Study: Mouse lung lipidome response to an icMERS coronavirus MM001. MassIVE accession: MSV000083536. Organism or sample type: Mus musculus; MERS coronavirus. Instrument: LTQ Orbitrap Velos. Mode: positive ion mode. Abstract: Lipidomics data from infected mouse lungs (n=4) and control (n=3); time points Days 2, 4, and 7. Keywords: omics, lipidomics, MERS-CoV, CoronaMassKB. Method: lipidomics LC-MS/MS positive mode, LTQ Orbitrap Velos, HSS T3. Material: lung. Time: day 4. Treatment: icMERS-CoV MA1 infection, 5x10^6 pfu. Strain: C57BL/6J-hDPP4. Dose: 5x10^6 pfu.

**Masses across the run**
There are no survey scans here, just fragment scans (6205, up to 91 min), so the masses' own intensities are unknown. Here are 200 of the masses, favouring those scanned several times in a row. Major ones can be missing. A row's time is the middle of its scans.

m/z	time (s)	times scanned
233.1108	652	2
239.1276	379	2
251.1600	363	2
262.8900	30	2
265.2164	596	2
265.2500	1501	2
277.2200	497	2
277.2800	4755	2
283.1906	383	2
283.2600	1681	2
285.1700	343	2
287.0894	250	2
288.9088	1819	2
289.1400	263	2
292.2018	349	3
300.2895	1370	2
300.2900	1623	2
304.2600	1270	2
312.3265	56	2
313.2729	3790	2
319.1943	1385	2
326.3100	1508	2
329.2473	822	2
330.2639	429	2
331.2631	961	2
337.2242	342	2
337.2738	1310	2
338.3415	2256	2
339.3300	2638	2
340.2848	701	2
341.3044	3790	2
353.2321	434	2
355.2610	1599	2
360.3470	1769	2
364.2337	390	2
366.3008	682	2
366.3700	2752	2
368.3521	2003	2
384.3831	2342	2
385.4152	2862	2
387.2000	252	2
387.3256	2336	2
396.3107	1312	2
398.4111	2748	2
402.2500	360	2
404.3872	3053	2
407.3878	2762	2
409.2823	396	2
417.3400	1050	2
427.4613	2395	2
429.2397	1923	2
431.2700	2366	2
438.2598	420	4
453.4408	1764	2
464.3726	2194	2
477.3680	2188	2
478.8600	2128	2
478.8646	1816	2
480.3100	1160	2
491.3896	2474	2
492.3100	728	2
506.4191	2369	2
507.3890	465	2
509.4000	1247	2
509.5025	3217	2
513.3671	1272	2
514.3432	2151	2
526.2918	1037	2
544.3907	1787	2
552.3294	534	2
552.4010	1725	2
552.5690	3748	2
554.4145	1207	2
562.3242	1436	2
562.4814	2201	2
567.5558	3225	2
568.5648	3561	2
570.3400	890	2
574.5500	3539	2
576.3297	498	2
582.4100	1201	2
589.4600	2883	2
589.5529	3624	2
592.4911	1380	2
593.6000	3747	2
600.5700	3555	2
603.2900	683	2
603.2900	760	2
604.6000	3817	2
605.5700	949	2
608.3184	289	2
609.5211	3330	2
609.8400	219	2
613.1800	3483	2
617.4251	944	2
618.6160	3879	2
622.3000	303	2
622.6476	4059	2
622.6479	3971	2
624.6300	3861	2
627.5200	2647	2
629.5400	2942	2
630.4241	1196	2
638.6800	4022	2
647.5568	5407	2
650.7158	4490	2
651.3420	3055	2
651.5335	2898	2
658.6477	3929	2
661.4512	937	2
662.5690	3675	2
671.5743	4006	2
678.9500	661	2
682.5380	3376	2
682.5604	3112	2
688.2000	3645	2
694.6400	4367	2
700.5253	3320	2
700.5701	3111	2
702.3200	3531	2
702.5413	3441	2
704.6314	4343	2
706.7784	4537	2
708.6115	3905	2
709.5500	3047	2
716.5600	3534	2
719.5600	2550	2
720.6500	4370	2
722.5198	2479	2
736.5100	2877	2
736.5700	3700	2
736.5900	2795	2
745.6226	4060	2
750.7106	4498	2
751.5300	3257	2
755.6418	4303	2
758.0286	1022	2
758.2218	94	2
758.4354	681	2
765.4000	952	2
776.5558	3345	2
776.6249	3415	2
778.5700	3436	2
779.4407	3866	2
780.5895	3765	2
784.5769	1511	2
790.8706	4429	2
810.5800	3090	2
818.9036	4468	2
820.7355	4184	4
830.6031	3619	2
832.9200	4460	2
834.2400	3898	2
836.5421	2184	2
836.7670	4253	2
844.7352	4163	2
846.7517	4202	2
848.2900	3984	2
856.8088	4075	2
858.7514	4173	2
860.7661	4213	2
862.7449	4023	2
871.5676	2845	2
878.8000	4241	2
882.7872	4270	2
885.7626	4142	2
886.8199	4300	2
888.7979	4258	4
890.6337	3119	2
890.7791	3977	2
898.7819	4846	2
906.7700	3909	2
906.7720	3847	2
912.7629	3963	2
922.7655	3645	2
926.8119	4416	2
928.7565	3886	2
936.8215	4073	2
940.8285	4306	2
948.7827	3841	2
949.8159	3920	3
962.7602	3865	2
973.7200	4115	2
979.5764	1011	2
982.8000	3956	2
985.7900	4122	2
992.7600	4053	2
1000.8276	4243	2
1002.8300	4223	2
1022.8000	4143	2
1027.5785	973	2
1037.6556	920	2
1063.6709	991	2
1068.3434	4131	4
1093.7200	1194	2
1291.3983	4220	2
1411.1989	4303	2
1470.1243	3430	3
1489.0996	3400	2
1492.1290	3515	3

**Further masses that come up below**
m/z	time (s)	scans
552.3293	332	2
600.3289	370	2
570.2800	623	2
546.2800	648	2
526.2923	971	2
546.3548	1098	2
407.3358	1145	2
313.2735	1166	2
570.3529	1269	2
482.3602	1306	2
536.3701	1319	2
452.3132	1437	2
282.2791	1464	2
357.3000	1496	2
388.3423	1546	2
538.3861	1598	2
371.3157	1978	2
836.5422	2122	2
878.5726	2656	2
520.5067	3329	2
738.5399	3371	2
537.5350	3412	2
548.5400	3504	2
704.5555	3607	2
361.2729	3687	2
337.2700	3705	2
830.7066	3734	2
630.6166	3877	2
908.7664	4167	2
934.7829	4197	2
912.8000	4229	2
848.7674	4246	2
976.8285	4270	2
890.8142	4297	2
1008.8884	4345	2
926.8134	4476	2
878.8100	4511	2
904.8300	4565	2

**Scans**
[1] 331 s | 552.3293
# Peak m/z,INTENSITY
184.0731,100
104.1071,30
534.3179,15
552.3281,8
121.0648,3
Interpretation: Tentatively the lipid LPC 18:2;O2 (C26H50NO9P, [M+H]+).
Peak assignments:
552.3281: precursor
534.3179: C26H49NO8P+ (H2O lost)
184.0731: C5H15NO4P+
104.1071: C5H14NO+

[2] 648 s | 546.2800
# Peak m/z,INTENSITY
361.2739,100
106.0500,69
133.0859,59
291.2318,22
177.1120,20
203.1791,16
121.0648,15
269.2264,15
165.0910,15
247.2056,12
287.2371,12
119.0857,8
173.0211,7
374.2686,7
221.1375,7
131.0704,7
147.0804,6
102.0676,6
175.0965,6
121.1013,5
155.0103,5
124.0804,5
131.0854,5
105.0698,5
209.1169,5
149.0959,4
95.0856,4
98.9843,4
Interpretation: Lipid LPS 20:4 (C26H44NO9P, [M+H]+); chains and positions are not fixed.
Peak assignments:
374.2686: C23H36NO3+
361.2739: C23H37O3+
291.2318: C19H31O2+
287.2371: C20H31O+
269.2264: C20H29+
247.2056: C17H27O+
221.1375: C10H21O5+
209.1169: C12H17O3+
203.1791: C15H23+
177.1120: C8H17O4+
175.0965: C8H15O4+
173.0211: C3H10O6P+
165.0910: C10H13O2+
155.0103: C3H8O5P+
149.0959: C10H13O+
147.0804: C10H11O+
133.0859: C6H13O3+
131.0854: C10H11+
131.0704: C6H11O3+
121.1013: C9H13+
121.0648: C8H9O+
119.0857: C9H11+
106.0500: C3H8NO3+
105.0698: C8H9+
98.9843: H4O4P+
95.0856: C7H11+

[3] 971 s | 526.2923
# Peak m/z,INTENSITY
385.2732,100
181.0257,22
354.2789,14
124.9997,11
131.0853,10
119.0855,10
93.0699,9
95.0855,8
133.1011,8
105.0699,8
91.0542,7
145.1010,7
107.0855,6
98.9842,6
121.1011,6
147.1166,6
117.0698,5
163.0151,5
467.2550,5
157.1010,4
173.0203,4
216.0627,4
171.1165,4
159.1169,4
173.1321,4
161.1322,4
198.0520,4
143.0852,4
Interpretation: Fragments are those of a lysophosphatidylethanolamine. Mass fits LPE 22:6, C27H44NO7P, as [M+H]+.
Peak assignments:
467.2550: C25H40O6P+ (C2H5NO lost)
385.2732: C25H37O3+
216.0627: C5H15NO6P+
181.0257: C5H10O5P+
173.1321: C13H17+
173.0203: C3H10O6P+
171.1165: C13H15+
163.0151: C5H8O4P+
159.1169: C12H15+
157.1010: C12H13+
147.1166: C11H15+
145.1010: C11H13+
133.1011: C10H13+
131.0853: C10H11+
121.1011: C9H13+
119.0855: C9H11+
117.0698: C9H9+
107.0855: C8H11+
105.0699: C8H9+
98.9842: H4O4P+
95.0855: C7H11+
93.0699: C7H9+
91.0542: C7H7+

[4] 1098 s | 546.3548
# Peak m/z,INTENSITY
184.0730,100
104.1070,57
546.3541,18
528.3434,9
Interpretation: lysophosphatidylcholine; LPC 20:3; C28H52NO7P; [M+H]+.
Peak assignments:
546.3541: precursor
528.3434: C28H51NO6P+ (H2O lost)
184.0730: C5H15NO4P+
104.1070: C5H14NO+

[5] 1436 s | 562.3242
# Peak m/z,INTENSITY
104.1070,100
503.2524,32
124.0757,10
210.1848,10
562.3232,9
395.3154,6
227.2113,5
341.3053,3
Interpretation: Tentatively the lipid LPC 18:0 (C26H54NO7P, [M+K]+).
Peak assignments:
562.3232: precursor
503.2524: C23H45KO7P+ (C3H9N lost)
395.3154: C24H43O4+
210.1848: C13H24NO+
124.0757: C7H10NO+
104.1070: C5H14NO+

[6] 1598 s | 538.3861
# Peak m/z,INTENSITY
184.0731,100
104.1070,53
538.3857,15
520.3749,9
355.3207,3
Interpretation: LPC 19:0, C27H56NO7P, [M+H]+; lysophosphatidylcholine by its class-specific fragments.
Peak assignments:
538.3857: precursor
520.3749: C27H55NO6P+ (H2O lost)
184.0731: C5H15NO4P+
104.1070: C5H14NO+

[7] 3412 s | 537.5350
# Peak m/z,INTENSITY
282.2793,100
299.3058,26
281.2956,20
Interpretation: [M+H]+ of C34H68N2O2; probably N-[2-(hexadecanoylamino)ethyl]hexadecanamide, CCCCCCCCCCCCCCCC(=O)NCCNC(=O)CCCCCCCCCCCCCCC or a near isomer. Class: Fatty Acyls.
Peak assignments:
299.3058: C18H39N2O+
282.2793: C18H36NO+
281.2956: C18H37N2+

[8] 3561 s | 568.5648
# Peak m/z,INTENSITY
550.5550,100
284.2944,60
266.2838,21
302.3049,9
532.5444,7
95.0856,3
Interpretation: [M+H]+ of Cer 36:0;O2, C36H73NO3; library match, given at the level the spectrum supports. Belongs to ceramide.
Peak assignments:
550.5550: C36H72NO2+ (H2O lost)
532.5444: C36H70NO+ (2 H2O lost)
302.3049: C18H40NO2+
284.2944: C18H38NO+
266.2838: C18H36N+
95.0856: C7H11+

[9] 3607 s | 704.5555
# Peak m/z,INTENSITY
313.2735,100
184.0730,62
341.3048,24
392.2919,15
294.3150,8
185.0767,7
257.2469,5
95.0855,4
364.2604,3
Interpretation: Level 3: PC O-31:1 | C39H78NO7P | [M+H]+.
Peak assignments:
392.2919: C20H43NO4P+
341.3048: C21H41O3+
313.2735: C19H37O3+
294.3150: C20H40N+
257.2469: C16H33O2+
184.0730: C5H15NO4P+
95.0855: C7H11+

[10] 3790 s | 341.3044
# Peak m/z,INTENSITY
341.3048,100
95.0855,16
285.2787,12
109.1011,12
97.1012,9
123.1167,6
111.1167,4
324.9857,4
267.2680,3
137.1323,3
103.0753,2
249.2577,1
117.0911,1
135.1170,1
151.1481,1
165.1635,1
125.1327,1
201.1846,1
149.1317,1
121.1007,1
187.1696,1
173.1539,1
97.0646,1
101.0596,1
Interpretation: Likely the lipid MG 18:0 (C21H42O4, [M+H-H2O]+).
Peak assignments:
341.3048: precursor
285.2787: C18H37O2+ (C3H4O lost)
267.2680: C18H35O+ (C3H6O2 lost)
249.2577: C18H33+ (C3H8O3 lost)
201.1846: C12H25O2+
165.1635: C12H21+
151.1481: C11H19+
149.1317: C11H17+
137.1323: C10H17+
135.1170: C10H15+
125.1327: C9H17+
123.1167: C9H15+
121.1007: C9H13+
117.0911: C6H13O2+
111.1167: C8H15+
109.1011: C8H13+
103.0753: C5H11O2+
97.1012: C7H13+
95.0855: C7H11+

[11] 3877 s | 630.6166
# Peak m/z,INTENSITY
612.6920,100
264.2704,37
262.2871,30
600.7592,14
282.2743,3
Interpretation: [M+H-H2O]+ of Cer 18:1;O2/24:1, C42H81NO3 (rule-based lipid annotation).
Peak assignments:
264.2704: C18H34N+

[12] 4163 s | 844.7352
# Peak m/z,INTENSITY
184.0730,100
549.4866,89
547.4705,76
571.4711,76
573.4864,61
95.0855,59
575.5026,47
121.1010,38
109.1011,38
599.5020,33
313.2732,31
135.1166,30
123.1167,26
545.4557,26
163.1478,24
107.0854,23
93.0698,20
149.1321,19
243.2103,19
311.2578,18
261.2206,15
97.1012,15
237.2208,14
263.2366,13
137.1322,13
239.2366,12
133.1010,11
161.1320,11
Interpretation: Level 3: TG 50:4 | C53H94O6 | [M+NH4]+.
Peak assignments:
599.5020: C39H67O4+
575.5026: C37H67O4+
573.4864: C37H65O4+
571.4711: C37H63O4+
549.4866: C35H65O4+
547.4705: C35H63O4+
545.4557: C35H61O4+
313.2732: C19H37O3+
311.2578: C19H35O3+
263.2366: C18H31O+
261.2206: C18H29O+
243.2103: C18H27+
239.2366: C16H31O+
237.2208: C16H29O+
163.1478: C12H19+
161.1320: C12H17+
149.1321: C11H17+
137.1322: C10H17+
135.1166: C10H15+
133.1010: C10H13+
123.1167: C9H15+
121.1010: C9H13+
109.1011: C8H13+
107.0854: C8H11+
97.1012: C7H13+
95.0855: C7H11+
93.0698: C7H9+

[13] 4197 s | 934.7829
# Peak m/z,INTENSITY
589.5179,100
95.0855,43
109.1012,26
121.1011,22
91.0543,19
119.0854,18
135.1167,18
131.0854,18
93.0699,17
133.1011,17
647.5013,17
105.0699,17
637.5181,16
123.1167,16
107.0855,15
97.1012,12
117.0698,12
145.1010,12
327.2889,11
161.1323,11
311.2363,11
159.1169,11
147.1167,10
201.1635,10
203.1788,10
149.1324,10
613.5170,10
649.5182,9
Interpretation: Level 3: TG 57:8 | C60H100O6 | [M+NH4]+.
Peak assignments:
649.5182: C43H69O4+
647.5013: C43H67O4+
637.5181: C42H69O4+
613.5170: C40H69O4+
589.5179: C38H69O4+
327.2889: C20H39O3+
311.2363: C22H31O+
203.1788: C15H23+
201.1635: C15H21+
161.1323: C12H17+
159.1169: C12H15+
149.1324: C11H17+
147.1167: C11H15+
145.1010: C11H13+
135.1167: C10H15+
133.1011: C10H13+
131.0854: C10H11+
123.1167: C9H15+
121.1011: C9H13+
119.0854: C9H11+
117.0698: C9H9+
109.1012: C8H13+
107.0855: C8H11+
105.0699: C8H9+
97.1012: C7H13+
95.0855: C7H11+
93.0699: C7H9+
91.0543: C7H7+

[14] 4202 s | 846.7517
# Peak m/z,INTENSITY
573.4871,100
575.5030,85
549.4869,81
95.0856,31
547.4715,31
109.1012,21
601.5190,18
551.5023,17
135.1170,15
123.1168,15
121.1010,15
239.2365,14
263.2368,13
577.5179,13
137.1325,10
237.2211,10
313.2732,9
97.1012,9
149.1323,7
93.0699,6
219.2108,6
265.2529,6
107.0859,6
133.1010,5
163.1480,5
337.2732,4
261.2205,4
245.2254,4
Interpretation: [M+NH4]+ of TG 50:3, C53H96O6 (rule-based lipid annotation).
Peak assignments:
601.5190: C39H69O4+
577.5179: C37H69O4+
575.5030: C37H67O4+
573.4871: C37H65O4+
551.5023: C35H67O4+
549.4869: C35H65O4+
547.4715: C35H63O4+
337.2732: C21H37O3+
313.2732: C19H37O3+
265.2529: C18H33O+
263.2368: C18H31O+
261.2205: C18H29O+
245.2254: C18H29+
239.2365: C16H31O+
237.2211: C16H29O+
219.2108: C16H27+
163.1480: C12H19+
149.1323: C11H17+
137.1325: C10H17+
135.1170: C10H15+
133.1010: C10H13+
123.1168: C9H15+
121.1010: C9H13+
109.1012: C8H13+
107.0859: C8H11+
97.1012: C7H13+
95.0856: C7H11+
93.0699: C7H9+

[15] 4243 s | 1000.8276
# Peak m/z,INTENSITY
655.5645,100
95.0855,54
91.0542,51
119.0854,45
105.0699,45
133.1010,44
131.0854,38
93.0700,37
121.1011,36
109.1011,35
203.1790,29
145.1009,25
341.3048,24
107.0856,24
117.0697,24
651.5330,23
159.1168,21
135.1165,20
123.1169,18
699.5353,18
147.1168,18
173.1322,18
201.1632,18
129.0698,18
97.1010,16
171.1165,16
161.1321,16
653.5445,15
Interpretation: Lipid: TG 62:10 (C65H106O6, [M+NH4]+). Only the total of carbons and double bonds is known.
Peak assignments:
699.5353: C47H71O4+
655.5645: C43H75O4+
651.5330: C43H71O4+
341.3048: C21H41O3+
203.1790: C15H23+
201.1632: C15H21+
173.1322: C13H17+
171.1165: C13H15+
161.1321: C12H17+
159.1168: C12H15+
147.1168: C11H15+
145.1009: C11H13+
135.1165: C10H15+
133.1010: C10H13+
131.0854: C10H11+
129.0698: C10H9+
123.1169: C9H15+
121.1011: C9H13+
119.0854: C9H11+
117.0697: C9H9+
109.1011: C8H13+
107.0856: C8H11+
105.0699: C8H9+
97.1010: C7H13+
95.0855: C7H11+
93.0700: C7H9+
91.0542: C7H7+

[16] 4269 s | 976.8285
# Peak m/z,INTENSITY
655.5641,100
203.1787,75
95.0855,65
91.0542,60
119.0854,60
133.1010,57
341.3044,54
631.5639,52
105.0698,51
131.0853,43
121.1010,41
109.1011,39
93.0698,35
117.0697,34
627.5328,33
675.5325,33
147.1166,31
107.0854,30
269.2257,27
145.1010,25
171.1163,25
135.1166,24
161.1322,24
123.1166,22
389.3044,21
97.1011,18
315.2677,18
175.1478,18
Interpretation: [M+NH4]+ of TG 60:8, C63H106O6 (rule-based lipid annotation).
Peak assignments:
675.5325: C45H71O4+
655.5641: C43H75O4+
631.5639: C41H75O4+
627.5328: C41H71O4+
389.3044: C25H41O3+
341.3044: C21H41O3+
315.2677: C22H35O+
269.2257: C20H29+
203.1787: C15H23+
175.1478: C13H19+
171.1163: C13H15+
161.1322: C12H17+
147.1166: C11H15+
145.1010: C11H13+
135.1166: C10H15+
133.1010: C10H13+
131.0853: C10H11+
123.1166: C9H15+
121.1010: C9H13+
119.0854: C9H11+
117.0697: C9H9+
109.1011: C8H13+
107.0854: C8H11+
105.0698: C8H9+
97.1011: C7H13+
95.0855: C7H11+
93.0698: C7H9+
91.0542: C7H7+

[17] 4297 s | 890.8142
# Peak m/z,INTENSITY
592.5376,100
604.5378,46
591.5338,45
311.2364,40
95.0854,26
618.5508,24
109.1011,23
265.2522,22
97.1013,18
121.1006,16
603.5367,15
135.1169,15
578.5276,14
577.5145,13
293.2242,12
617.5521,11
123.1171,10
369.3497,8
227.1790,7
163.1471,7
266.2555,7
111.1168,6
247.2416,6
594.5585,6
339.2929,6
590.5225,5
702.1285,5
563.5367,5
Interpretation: Level 3: TG 53:2 | C56H104O6 | [M+NH4]+.
Peak assignments:
617.5521: C40H73O4+
604.5378: C39H72O4+•
603.5367: C39H71O4+
591.5338: C38H71O4+
577.5145: C37H69O4+
563.5367: C37H71O3+
369.3497: C27H45+
311.2364: C22H31O+
293.2242: C22H29+
265.2522: C18H33O+
247.2416: C18H31+
227.1790: C17H23+
163.1471: C12H19+
135.1169: C10H15+
123.1171: C9H15+
121.1006: C9H13+
111.1168: C8H15+
109.1011: C8H13+
97.1013: C7H13+
95.0854: C7H11+

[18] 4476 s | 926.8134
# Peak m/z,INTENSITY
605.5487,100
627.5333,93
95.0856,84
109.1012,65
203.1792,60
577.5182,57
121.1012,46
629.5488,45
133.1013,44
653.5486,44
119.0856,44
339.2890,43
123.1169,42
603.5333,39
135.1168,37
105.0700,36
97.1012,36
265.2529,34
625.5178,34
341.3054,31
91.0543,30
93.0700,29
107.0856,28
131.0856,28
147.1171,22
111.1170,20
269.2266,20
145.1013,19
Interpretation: Level 3: TG 56:5 | C59H104O6 | [M+NH4]+.
Peak assignments:
653.5486: C43H73O4+
629.5488: C41H73O4+
627.5333: C41H71O4+
625.5178: C41H69O4+
605.5487: C39H73O4+
603.5333: C39H71O4+
577.5182: C37H69O4+
341.3054: C21H41O3+
339.2890: C21H39O3+
269.2266: C20H29+
265.2529: C18H33O+
203.1792: C15H23+
147.1171: C11H15+
145.1013: C11H13+
135.1168: C10H15+
133.1013: C10H13+
131.0856: C10H11+
123.1169: C9H15+
121.1012: C9H13+
119.0856: C9H11+
111.1170: C8H15+
109.1012: C8H13+
107.0856: C8H11+
105.0700: C8H9+
97.1012: C7H13+
95.0856: C7H11+
93.0700: C7H9+
91.0543: C7H7+

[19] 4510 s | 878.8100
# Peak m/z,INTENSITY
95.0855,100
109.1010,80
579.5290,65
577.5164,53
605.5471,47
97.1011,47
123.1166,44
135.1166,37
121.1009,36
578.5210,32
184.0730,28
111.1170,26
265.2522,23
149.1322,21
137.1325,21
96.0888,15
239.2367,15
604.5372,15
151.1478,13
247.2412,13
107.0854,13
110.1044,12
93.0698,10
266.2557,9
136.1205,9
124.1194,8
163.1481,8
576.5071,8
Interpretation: Lipid: TG 52:1 (C55H104O6, [M+NH4]+). Sum composition; the individual chains are not resolved.
Peak assignments:
605.5471: C39H73O4+
577.5164: C37H69O4+
265.2522: C18H33O+
247.2412: C18H31+
239.2367: C16H31O+
163.1481: C12H19+
151.1478: C11H19+
149.1322: C11H17+
137.1325: C10H17+
135.1166: C10H15+
123.1166: C9H15+
121.1009: C9H13+
111.1170: C8H15+
109.1010: C8H13+
107.0854: C8H11+
97.1011: C7H13+
95.0855: C7H11+
93.0698: C7H9+

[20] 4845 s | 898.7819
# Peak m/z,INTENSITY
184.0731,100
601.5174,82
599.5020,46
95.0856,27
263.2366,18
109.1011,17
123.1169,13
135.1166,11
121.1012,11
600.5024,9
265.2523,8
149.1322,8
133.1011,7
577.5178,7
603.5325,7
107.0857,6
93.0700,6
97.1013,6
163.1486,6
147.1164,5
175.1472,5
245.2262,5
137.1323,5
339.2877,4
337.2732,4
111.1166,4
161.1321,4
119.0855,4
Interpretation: Lipid: TG 54:5 (C57H100O6, [M+NH4]+).
Peak assignments:
603.5325: C39H71O4+
601.5174: C39H69O4+
599.5020: C39H67O4+
577.5178: C37H69O4+
339.2877: C21H39O3+
265.2523: C18H33O+
263.2366: C18H31O+
245.2262: C18H29+
175.1472: C13H19+
163.1486: C12H19+
149.1322: C11H17+
147.1164: C11H15+
137.1323: C10H17+
135.1166: C10H15+
133.1011: C10H13+
123.1169: C9H15+
121.1012: C9H13+
109.1011: C8H13+
107.0857: C8H11+
97.1013: C7H13+
95.0856: C7H11+
93.0700: C7H9+

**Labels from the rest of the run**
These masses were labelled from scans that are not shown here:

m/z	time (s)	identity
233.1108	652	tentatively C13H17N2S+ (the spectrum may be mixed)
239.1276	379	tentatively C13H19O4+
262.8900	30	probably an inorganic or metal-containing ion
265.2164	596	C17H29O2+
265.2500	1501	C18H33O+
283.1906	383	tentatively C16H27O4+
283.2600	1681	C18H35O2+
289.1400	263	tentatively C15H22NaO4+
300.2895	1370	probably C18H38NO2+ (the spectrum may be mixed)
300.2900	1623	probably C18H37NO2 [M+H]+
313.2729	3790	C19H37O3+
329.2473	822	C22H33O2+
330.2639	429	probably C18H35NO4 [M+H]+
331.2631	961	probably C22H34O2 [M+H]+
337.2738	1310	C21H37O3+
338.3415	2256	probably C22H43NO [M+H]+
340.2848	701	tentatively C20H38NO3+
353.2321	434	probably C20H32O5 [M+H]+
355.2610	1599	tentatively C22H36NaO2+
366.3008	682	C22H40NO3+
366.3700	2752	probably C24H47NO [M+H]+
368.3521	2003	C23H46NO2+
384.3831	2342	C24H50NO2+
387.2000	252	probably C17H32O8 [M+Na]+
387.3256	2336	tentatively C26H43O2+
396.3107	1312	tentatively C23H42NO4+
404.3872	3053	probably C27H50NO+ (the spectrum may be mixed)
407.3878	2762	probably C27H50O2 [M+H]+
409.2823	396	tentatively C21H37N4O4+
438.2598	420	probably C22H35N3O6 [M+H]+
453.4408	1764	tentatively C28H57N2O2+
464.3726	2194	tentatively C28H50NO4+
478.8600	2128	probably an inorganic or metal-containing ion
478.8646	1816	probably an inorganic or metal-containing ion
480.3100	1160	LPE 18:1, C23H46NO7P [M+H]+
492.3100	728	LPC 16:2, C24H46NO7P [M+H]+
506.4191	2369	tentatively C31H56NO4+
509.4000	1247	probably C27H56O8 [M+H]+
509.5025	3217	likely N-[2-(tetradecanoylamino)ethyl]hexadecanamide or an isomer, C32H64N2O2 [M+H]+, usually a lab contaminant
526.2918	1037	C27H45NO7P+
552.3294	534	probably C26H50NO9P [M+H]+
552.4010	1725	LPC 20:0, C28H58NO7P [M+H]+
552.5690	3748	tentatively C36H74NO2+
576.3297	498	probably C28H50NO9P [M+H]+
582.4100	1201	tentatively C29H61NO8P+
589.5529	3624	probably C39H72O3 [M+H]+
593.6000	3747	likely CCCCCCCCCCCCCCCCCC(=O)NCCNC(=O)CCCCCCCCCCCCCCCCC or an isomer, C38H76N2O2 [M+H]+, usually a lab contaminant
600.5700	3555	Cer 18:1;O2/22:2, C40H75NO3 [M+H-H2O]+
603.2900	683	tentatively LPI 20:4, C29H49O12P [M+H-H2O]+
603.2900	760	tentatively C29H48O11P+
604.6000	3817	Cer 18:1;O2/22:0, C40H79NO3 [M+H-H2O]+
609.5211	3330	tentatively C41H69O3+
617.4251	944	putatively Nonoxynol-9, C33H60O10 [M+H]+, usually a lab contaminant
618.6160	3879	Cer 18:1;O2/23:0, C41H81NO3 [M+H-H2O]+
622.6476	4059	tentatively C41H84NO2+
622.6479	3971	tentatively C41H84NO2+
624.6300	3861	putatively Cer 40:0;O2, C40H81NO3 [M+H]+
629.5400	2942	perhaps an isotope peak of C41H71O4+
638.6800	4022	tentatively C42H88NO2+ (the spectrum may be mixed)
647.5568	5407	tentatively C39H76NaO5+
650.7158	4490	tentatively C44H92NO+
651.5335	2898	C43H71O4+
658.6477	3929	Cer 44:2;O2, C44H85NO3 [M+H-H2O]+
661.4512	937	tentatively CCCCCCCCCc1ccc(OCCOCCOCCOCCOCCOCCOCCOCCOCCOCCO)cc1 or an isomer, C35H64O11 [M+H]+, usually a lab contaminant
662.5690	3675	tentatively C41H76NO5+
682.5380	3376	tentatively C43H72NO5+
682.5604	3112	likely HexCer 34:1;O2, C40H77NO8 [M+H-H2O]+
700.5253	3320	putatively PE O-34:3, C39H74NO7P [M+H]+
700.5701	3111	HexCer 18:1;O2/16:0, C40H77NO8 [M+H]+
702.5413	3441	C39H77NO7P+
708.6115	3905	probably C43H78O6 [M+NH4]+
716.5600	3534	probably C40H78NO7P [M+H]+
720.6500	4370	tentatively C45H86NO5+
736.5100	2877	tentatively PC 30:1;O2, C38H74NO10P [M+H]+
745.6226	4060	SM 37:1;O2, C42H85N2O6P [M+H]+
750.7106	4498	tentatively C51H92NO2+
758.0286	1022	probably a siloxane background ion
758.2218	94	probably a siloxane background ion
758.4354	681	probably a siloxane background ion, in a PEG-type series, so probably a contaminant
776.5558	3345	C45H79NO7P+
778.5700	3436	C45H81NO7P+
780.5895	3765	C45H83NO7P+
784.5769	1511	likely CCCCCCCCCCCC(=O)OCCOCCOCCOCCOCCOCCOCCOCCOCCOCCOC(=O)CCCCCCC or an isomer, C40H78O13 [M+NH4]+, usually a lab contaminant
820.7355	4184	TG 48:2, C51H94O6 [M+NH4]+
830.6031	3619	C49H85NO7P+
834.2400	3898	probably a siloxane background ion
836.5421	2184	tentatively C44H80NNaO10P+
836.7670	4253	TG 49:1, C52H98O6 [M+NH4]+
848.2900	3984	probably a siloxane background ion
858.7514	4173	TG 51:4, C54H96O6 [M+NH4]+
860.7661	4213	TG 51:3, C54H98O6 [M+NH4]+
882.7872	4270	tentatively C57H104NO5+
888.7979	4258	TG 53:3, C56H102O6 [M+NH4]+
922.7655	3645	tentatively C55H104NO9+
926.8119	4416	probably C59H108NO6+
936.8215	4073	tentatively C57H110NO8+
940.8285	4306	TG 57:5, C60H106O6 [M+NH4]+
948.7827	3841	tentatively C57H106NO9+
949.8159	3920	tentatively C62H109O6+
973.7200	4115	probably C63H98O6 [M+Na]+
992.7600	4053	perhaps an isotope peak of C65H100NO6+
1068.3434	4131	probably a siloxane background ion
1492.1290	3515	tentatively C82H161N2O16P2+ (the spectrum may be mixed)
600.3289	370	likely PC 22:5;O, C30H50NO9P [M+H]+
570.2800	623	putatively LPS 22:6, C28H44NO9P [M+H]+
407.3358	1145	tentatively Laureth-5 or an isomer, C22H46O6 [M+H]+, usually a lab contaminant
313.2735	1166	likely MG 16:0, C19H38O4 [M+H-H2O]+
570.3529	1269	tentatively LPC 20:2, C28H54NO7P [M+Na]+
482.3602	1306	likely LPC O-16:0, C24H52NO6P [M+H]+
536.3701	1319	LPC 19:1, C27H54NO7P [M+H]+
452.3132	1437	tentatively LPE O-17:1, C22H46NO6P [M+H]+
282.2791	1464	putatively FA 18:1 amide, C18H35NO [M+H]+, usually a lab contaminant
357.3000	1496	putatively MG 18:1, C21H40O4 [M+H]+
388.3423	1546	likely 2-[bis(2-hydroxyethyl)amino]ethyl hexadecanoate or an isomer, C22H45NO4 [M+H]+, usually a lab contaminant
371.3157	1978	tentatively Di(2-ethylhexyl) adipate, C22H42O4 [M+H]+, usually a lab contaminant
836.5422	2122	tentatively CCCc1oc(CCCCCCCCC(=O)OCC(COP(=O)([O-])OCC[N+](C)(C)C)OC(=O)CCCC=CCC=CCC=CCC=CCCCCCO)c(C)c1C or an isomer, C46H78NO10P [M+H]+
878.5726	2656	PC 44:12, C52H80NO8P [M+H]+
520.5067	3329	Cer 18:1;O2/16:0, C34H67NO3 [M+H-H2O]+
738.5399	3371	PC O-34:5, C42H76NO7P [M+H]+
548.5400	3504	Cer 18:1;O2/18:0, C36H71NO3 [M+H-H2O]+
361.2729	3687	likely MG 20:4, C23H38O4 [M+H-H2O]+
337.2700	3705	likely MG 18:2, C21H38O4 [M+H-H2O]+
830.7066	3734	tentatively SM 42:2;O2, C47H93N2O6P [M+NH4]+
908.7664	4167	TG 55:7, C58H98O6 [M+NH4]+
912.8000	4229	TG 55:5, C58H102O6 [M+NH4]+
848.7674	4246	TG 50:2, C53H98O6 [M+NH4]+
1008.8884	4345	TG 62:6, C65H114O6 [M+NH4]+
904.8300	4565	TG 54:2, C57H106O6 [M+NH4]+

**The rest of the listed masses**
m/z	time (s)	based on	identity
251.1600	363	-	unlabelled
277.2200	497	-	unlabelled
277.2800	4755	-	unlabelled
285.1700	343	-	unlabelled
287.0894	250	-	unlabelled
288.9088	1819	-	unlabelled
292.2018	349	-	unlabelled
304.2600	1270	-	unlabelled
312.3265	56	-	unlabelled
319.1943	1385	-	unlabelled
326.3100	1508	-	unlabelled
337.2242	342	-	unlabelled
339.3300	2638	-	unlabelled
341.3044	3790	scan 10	likely MG 18:0, C21H42O4 [M+H-H2O]+
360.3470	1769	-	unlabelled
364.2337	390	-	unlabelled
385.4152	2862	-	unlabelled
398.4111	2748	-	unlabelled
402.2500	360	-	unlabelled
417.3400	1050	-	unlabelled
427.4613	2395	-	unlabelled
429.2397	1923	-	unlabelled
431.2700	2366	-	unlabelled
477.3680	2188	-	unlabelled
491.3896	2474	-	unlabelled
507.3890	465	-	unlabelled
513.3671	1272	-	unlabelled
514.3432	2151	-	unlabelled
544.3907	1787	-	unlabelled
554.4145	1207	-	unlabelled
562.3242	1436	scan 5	tentatively LPC 18:0, C26H54NO7P [M+K]+
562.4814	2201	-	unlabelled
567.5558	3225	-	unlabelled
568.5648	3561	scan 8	putatively Cer 36:0;O2, C36H73NO3 [M+H]+
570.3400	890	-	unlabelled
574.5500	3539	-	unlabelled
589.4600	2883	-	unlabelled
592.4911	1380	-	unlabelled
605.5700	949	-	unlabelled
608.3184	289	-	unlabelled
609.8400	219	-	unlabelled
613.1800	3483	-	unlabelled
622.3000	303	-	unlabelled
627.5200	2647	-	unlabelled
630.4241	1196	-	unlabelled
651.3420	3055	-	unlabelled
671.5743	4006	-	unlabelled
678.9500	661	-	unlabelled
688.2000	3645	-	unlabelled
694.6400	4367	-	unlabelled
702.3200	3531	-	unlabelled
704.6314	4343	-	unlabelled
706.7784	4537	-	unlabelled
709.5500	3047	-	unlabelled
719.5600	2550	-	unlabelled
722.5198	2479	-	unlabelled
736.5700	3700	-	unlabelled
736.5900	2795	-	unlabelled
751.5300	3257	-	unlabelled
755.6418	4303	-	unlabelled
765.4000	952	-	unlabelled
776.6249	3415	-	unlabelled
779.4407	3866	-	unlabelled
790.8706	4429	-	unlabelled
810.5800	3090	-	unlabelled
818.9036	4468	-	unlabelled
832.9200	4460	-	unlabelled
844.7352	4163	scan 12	TG 50:4, C53H94O6 [M+NH4]+
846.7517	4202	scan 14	TG 50:3, C53H96O6 [M+NH4]+
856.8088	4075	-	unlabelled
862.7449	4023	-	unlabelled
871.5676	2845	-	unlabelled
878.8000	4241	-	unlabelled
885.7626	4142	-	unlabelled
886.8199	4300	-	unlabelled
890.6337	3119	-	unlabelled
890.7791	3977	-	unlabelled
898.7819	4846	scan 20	TG 54:5, C57H100O6 [M+NH4]+
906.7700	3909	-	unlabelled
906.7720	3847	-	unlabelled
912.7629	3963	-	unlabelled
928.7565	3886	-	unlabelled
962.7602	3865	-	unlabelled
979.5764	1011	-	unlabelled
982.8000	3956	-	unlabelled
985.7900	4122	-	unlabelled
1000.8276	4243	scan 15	TG 62:10, C65H106O6 [M+NH4]+
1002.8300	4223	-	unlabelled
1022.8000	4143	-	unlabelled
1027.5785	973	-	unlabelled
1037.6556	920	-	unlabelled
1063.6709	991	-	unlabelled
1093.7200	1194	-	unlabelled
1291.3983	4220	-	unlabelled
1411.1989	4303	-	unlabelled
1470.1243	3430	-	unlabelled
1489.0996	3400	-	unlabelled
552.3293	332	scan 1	tentatively LPC 18:2;O2, C26H50NO9P [M+H]+
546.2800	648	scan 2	LPS 20:4, C26H44NO9P [M+H]+
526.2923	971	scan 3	LPE 22:6, C27H44NO7P [M+H]+
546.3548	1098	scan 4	LPC 20:3, C28H52NO7P [M+H]+
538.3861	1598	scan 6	LPC 19:0, C27H56NO7P [M+H]+
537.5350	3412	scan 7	likely N-[2-(hexadecanoylamino)ethyl]hexadecanamide or an isomer, C34H68N2O2 [M+H]+, usually a lab contaminant
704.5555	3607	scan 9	PC O-31:1, C39H78NO7P [M+H]+
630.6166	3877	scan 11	Cer 18:1;O2/24:1, C42H81NO3 [M+H-H2O]+
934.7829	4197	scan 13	TG 57:8, C60H100O6 [M+NH4]+
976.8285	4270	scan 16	TG 60:8, C63H106O6 [M+NH4]+
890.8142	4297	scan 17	TG 53:2, C56H104O6 [M+NH4]+
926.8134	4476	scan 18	TG 56:5, C59H104O6 [M+NH4]+
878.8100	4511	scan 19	TG 52:1, C55H104O6 [M+NH4]+

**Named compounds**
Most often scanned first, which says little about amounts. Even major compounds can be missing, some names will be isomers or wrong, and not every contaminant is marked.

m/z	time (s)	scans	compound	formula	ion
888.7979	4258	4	TG 53:3	C56H102O6	[M+NH4]+
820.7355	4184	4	TG 48:2	C51H94O6	[M+NH4]+
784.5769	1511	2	likely CCCCCCCCCCCC(=O)OCCOCCOCCOCCOCCOCCOCCOCCOCCOCCOC(=O)CCCCCCC or an isomer, usually a lab contaminant	C40H78O13	[M+NH4]+
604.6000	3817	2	Cer 18:1;O2/22:0	C40H79NO3	[M+H-H2O]+
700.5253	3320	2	putatively PE O-34:3	C39H74NO7P	[M+H]+
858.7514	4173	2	TG 51:4	C54H96O6	[M+NH4]+
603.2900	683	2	tentatively LPI 20:4	C29H49O12P	[M+H-H2O]+
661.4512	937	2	tentatively CCCCCCCCCc1ccc(OCCOCCOCCOCCOCCOCCOCCOCCOCCOCCO)cc1 or an isomer, usually a lab contaminant	C35H64O11	[M+H]+
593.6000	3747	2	likely CCCCCCCCCCCCCCCCCC(=O)NCCNC(=O)CCCCCCCCCCCCCCCCC or an isomer, usually a lab contaminant	C38H76N2O2	[M+H]+
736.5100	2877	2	tentatively PC 30:1;O2	C38H74NO10P	[M+H]+
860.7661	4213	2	TG 51:3	C54H98O6	[M+NH4]+
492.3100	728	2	LPC 16:2	C24H46NO7P	[M+H]+
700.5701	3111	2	HexCer 18:1;O2/16:0	C40H77NO8	[M+H]+
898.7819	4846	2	TG 54:5	C57H100O6	[M+NH4]+
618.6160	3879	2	Cer 18:1;O2/23:0	C41H81NO3	[M+H-H2O]+
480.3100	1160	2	LPE 18:1	C23H46NO7P	[M+H]+
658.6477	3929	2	Cer 44:2;O2	C44H85NO3	[M+H-H2O]+
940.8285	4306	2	TG 57:5	C60H106O6	[M+NH4]+
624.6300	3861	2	putatively Cer 40:0;O2	C40H81NO3	[M+H]+
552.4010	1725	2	LPC 20:0	C28H58NO7P	[M+H]+
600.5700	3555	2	Cer 18:1;O2/22:2	C40H75NO3	[M+H-H2O]+
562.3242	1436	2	tentatively LPC 18:0	C26H54NO7P	[M+K]+
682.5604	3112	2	likely HexCer 34:1;O2	C40H77NO8	[M+H-H2O]+
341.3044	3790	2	likely MG 18:0	C21H42O4	[M+H-H2O]+
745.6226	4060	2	SM 37:1;O2	C42H85N2O6P	[M+H]+
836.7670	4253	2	TG 49:1	C52H98O6	[M+NH4]+
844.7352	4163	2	TG 50:4	C53H94O6	[M+NH4]+
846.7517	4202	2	TG 50:3	C53H96O6	[M+NH4]+
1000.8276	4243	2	TG 62:10	C65H106O6	[M+NH4]+
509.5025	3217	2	likely N-[2-(tetradecanoylamino)ethyl]hexadecanamide or an isomer, usually a lab contaminant	C32H64N2O2	[M+H]+
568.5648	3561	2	putatively Cer 36:0;O2	C36H73NO3	[M+H]+
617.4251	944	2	putatively Nonoxynol-9, usually a lab contaminant	C33H60O10	[M+H]+
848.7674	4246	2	TG 50:2	C53H98O6	[M+NH4]+
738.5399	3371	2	PC O-34:5	C42H76NO7P	[M+H]+
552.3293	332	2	tentatively LPC 18:2;O2	C26H50NO9P	[M+H]+
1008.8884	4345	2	TG 62:6	C65H114O6	[M+NH4]+
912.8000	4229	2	TG 55:5	C58H102O6	[M+NH4]+
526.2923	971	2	LPE 22:6	C27H44NO7P	[M+H]+
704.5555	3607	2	PC O-31:1	C39H78NO7P	[M+H]+
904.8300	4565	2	TG 54:2	C57H106O6	[M+NH4]+
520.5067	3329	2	Cer 18:1;O2/16:0	C34H67NO3	[M+H-H2O]+
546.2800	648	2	LPS 20:4	C26H44NO9P	[M+H]+
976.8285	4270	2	TG 60:8	C63H106O6	[M+NH4]+
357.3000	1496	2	putatively MG 18:1	C21H40O4	[M+H]+
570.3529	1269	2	tentatively LPC 20:2	C28H54NO7P	[M+Na]+
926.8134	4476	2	TG 56:5	C59H104O6	[M+NH4]+
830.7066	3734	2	tentatively SM 42:2;O2	C47H93N2O6P	[M+NH4]+
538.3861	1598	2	LPC 19:0	C27H56NO7P	[M+H]+
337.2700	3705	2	likely MG 18:2	C21H38O4	[M+H-H2O]+
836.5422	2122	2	tentatively CCCc1oc(CCCCCCCCC(=O)OCC(COP(=O)([O-])OCC[N+](C)(C)C)OC(=O)CCCC=CCC=CCC=CCC=CCCCCCO)c(C)c1C or an isomer	C46H78NO10P	[M+H]+
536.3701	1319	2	LPC 19:1	C27H54NO7P	[M+H]+
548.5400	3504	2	Cer 18:1;O2/18:0	C36H71NO3	[M+H-H2O]+
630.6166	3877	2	Cer 18:1;O2/24:1	C42H81NO3	[M+H-H2O]+
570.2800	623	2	putatively LPS 22:6	C28H44NO9P	[M+H]+
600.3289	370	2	likely PC 22:5;O	C30H50NO9P	[M+H]+
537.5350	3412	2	likely N-[2-(hexadecanoylamino)ethyl]hexadecanamide or an isomer, usually a lab contaminant	C34H68N2O2	[M+H]+
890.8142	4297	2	TG 53:2	C56H104O6	[M+NH4]+
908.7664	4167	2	TG 55:7	C58H98O6	[M+NH4]+
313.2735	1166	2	likely MG 16:0	C19H38O4	[M+H-H2O]+
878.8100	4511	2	TG 52:1	C55H104O6	[M+NH4]+
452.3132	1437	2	tentatively LPE O-17:1	C22H46NO6P	[M+H]+
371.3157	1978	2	tentatively Di(2-ethylhexyl) adipate, usually a lab contaminant	C22H42O4	[M+H]+
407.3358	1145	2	tentatively Laureth-5 or an isomer, usually a lab contaminant	C22H46O6	[M+H]+
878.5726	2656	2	PC 44:12	C52H80NO8P	[M+H]+
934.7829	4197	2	TG 57:8	C60H100O6	[M+NH4]+
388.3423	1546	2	likely 2-[bis(2-hydroxyethyl)amino]ethyl hexadecanoate or an isomer, usually a lab contaminant	C22H45NO4	[M+H]+
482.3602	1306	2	likely LPC O-16:0	C24H52NO6P	[M+H]+
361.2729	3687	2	likely MG 20:4	C23H38O4	[M+H-H2O]+
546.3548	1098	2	LPC 20:3	C28H52NO7P	[M+H]+
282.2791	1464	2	putatively FA 18:1 amide, usually a lab contaminant	C18H35NO	[M+H]+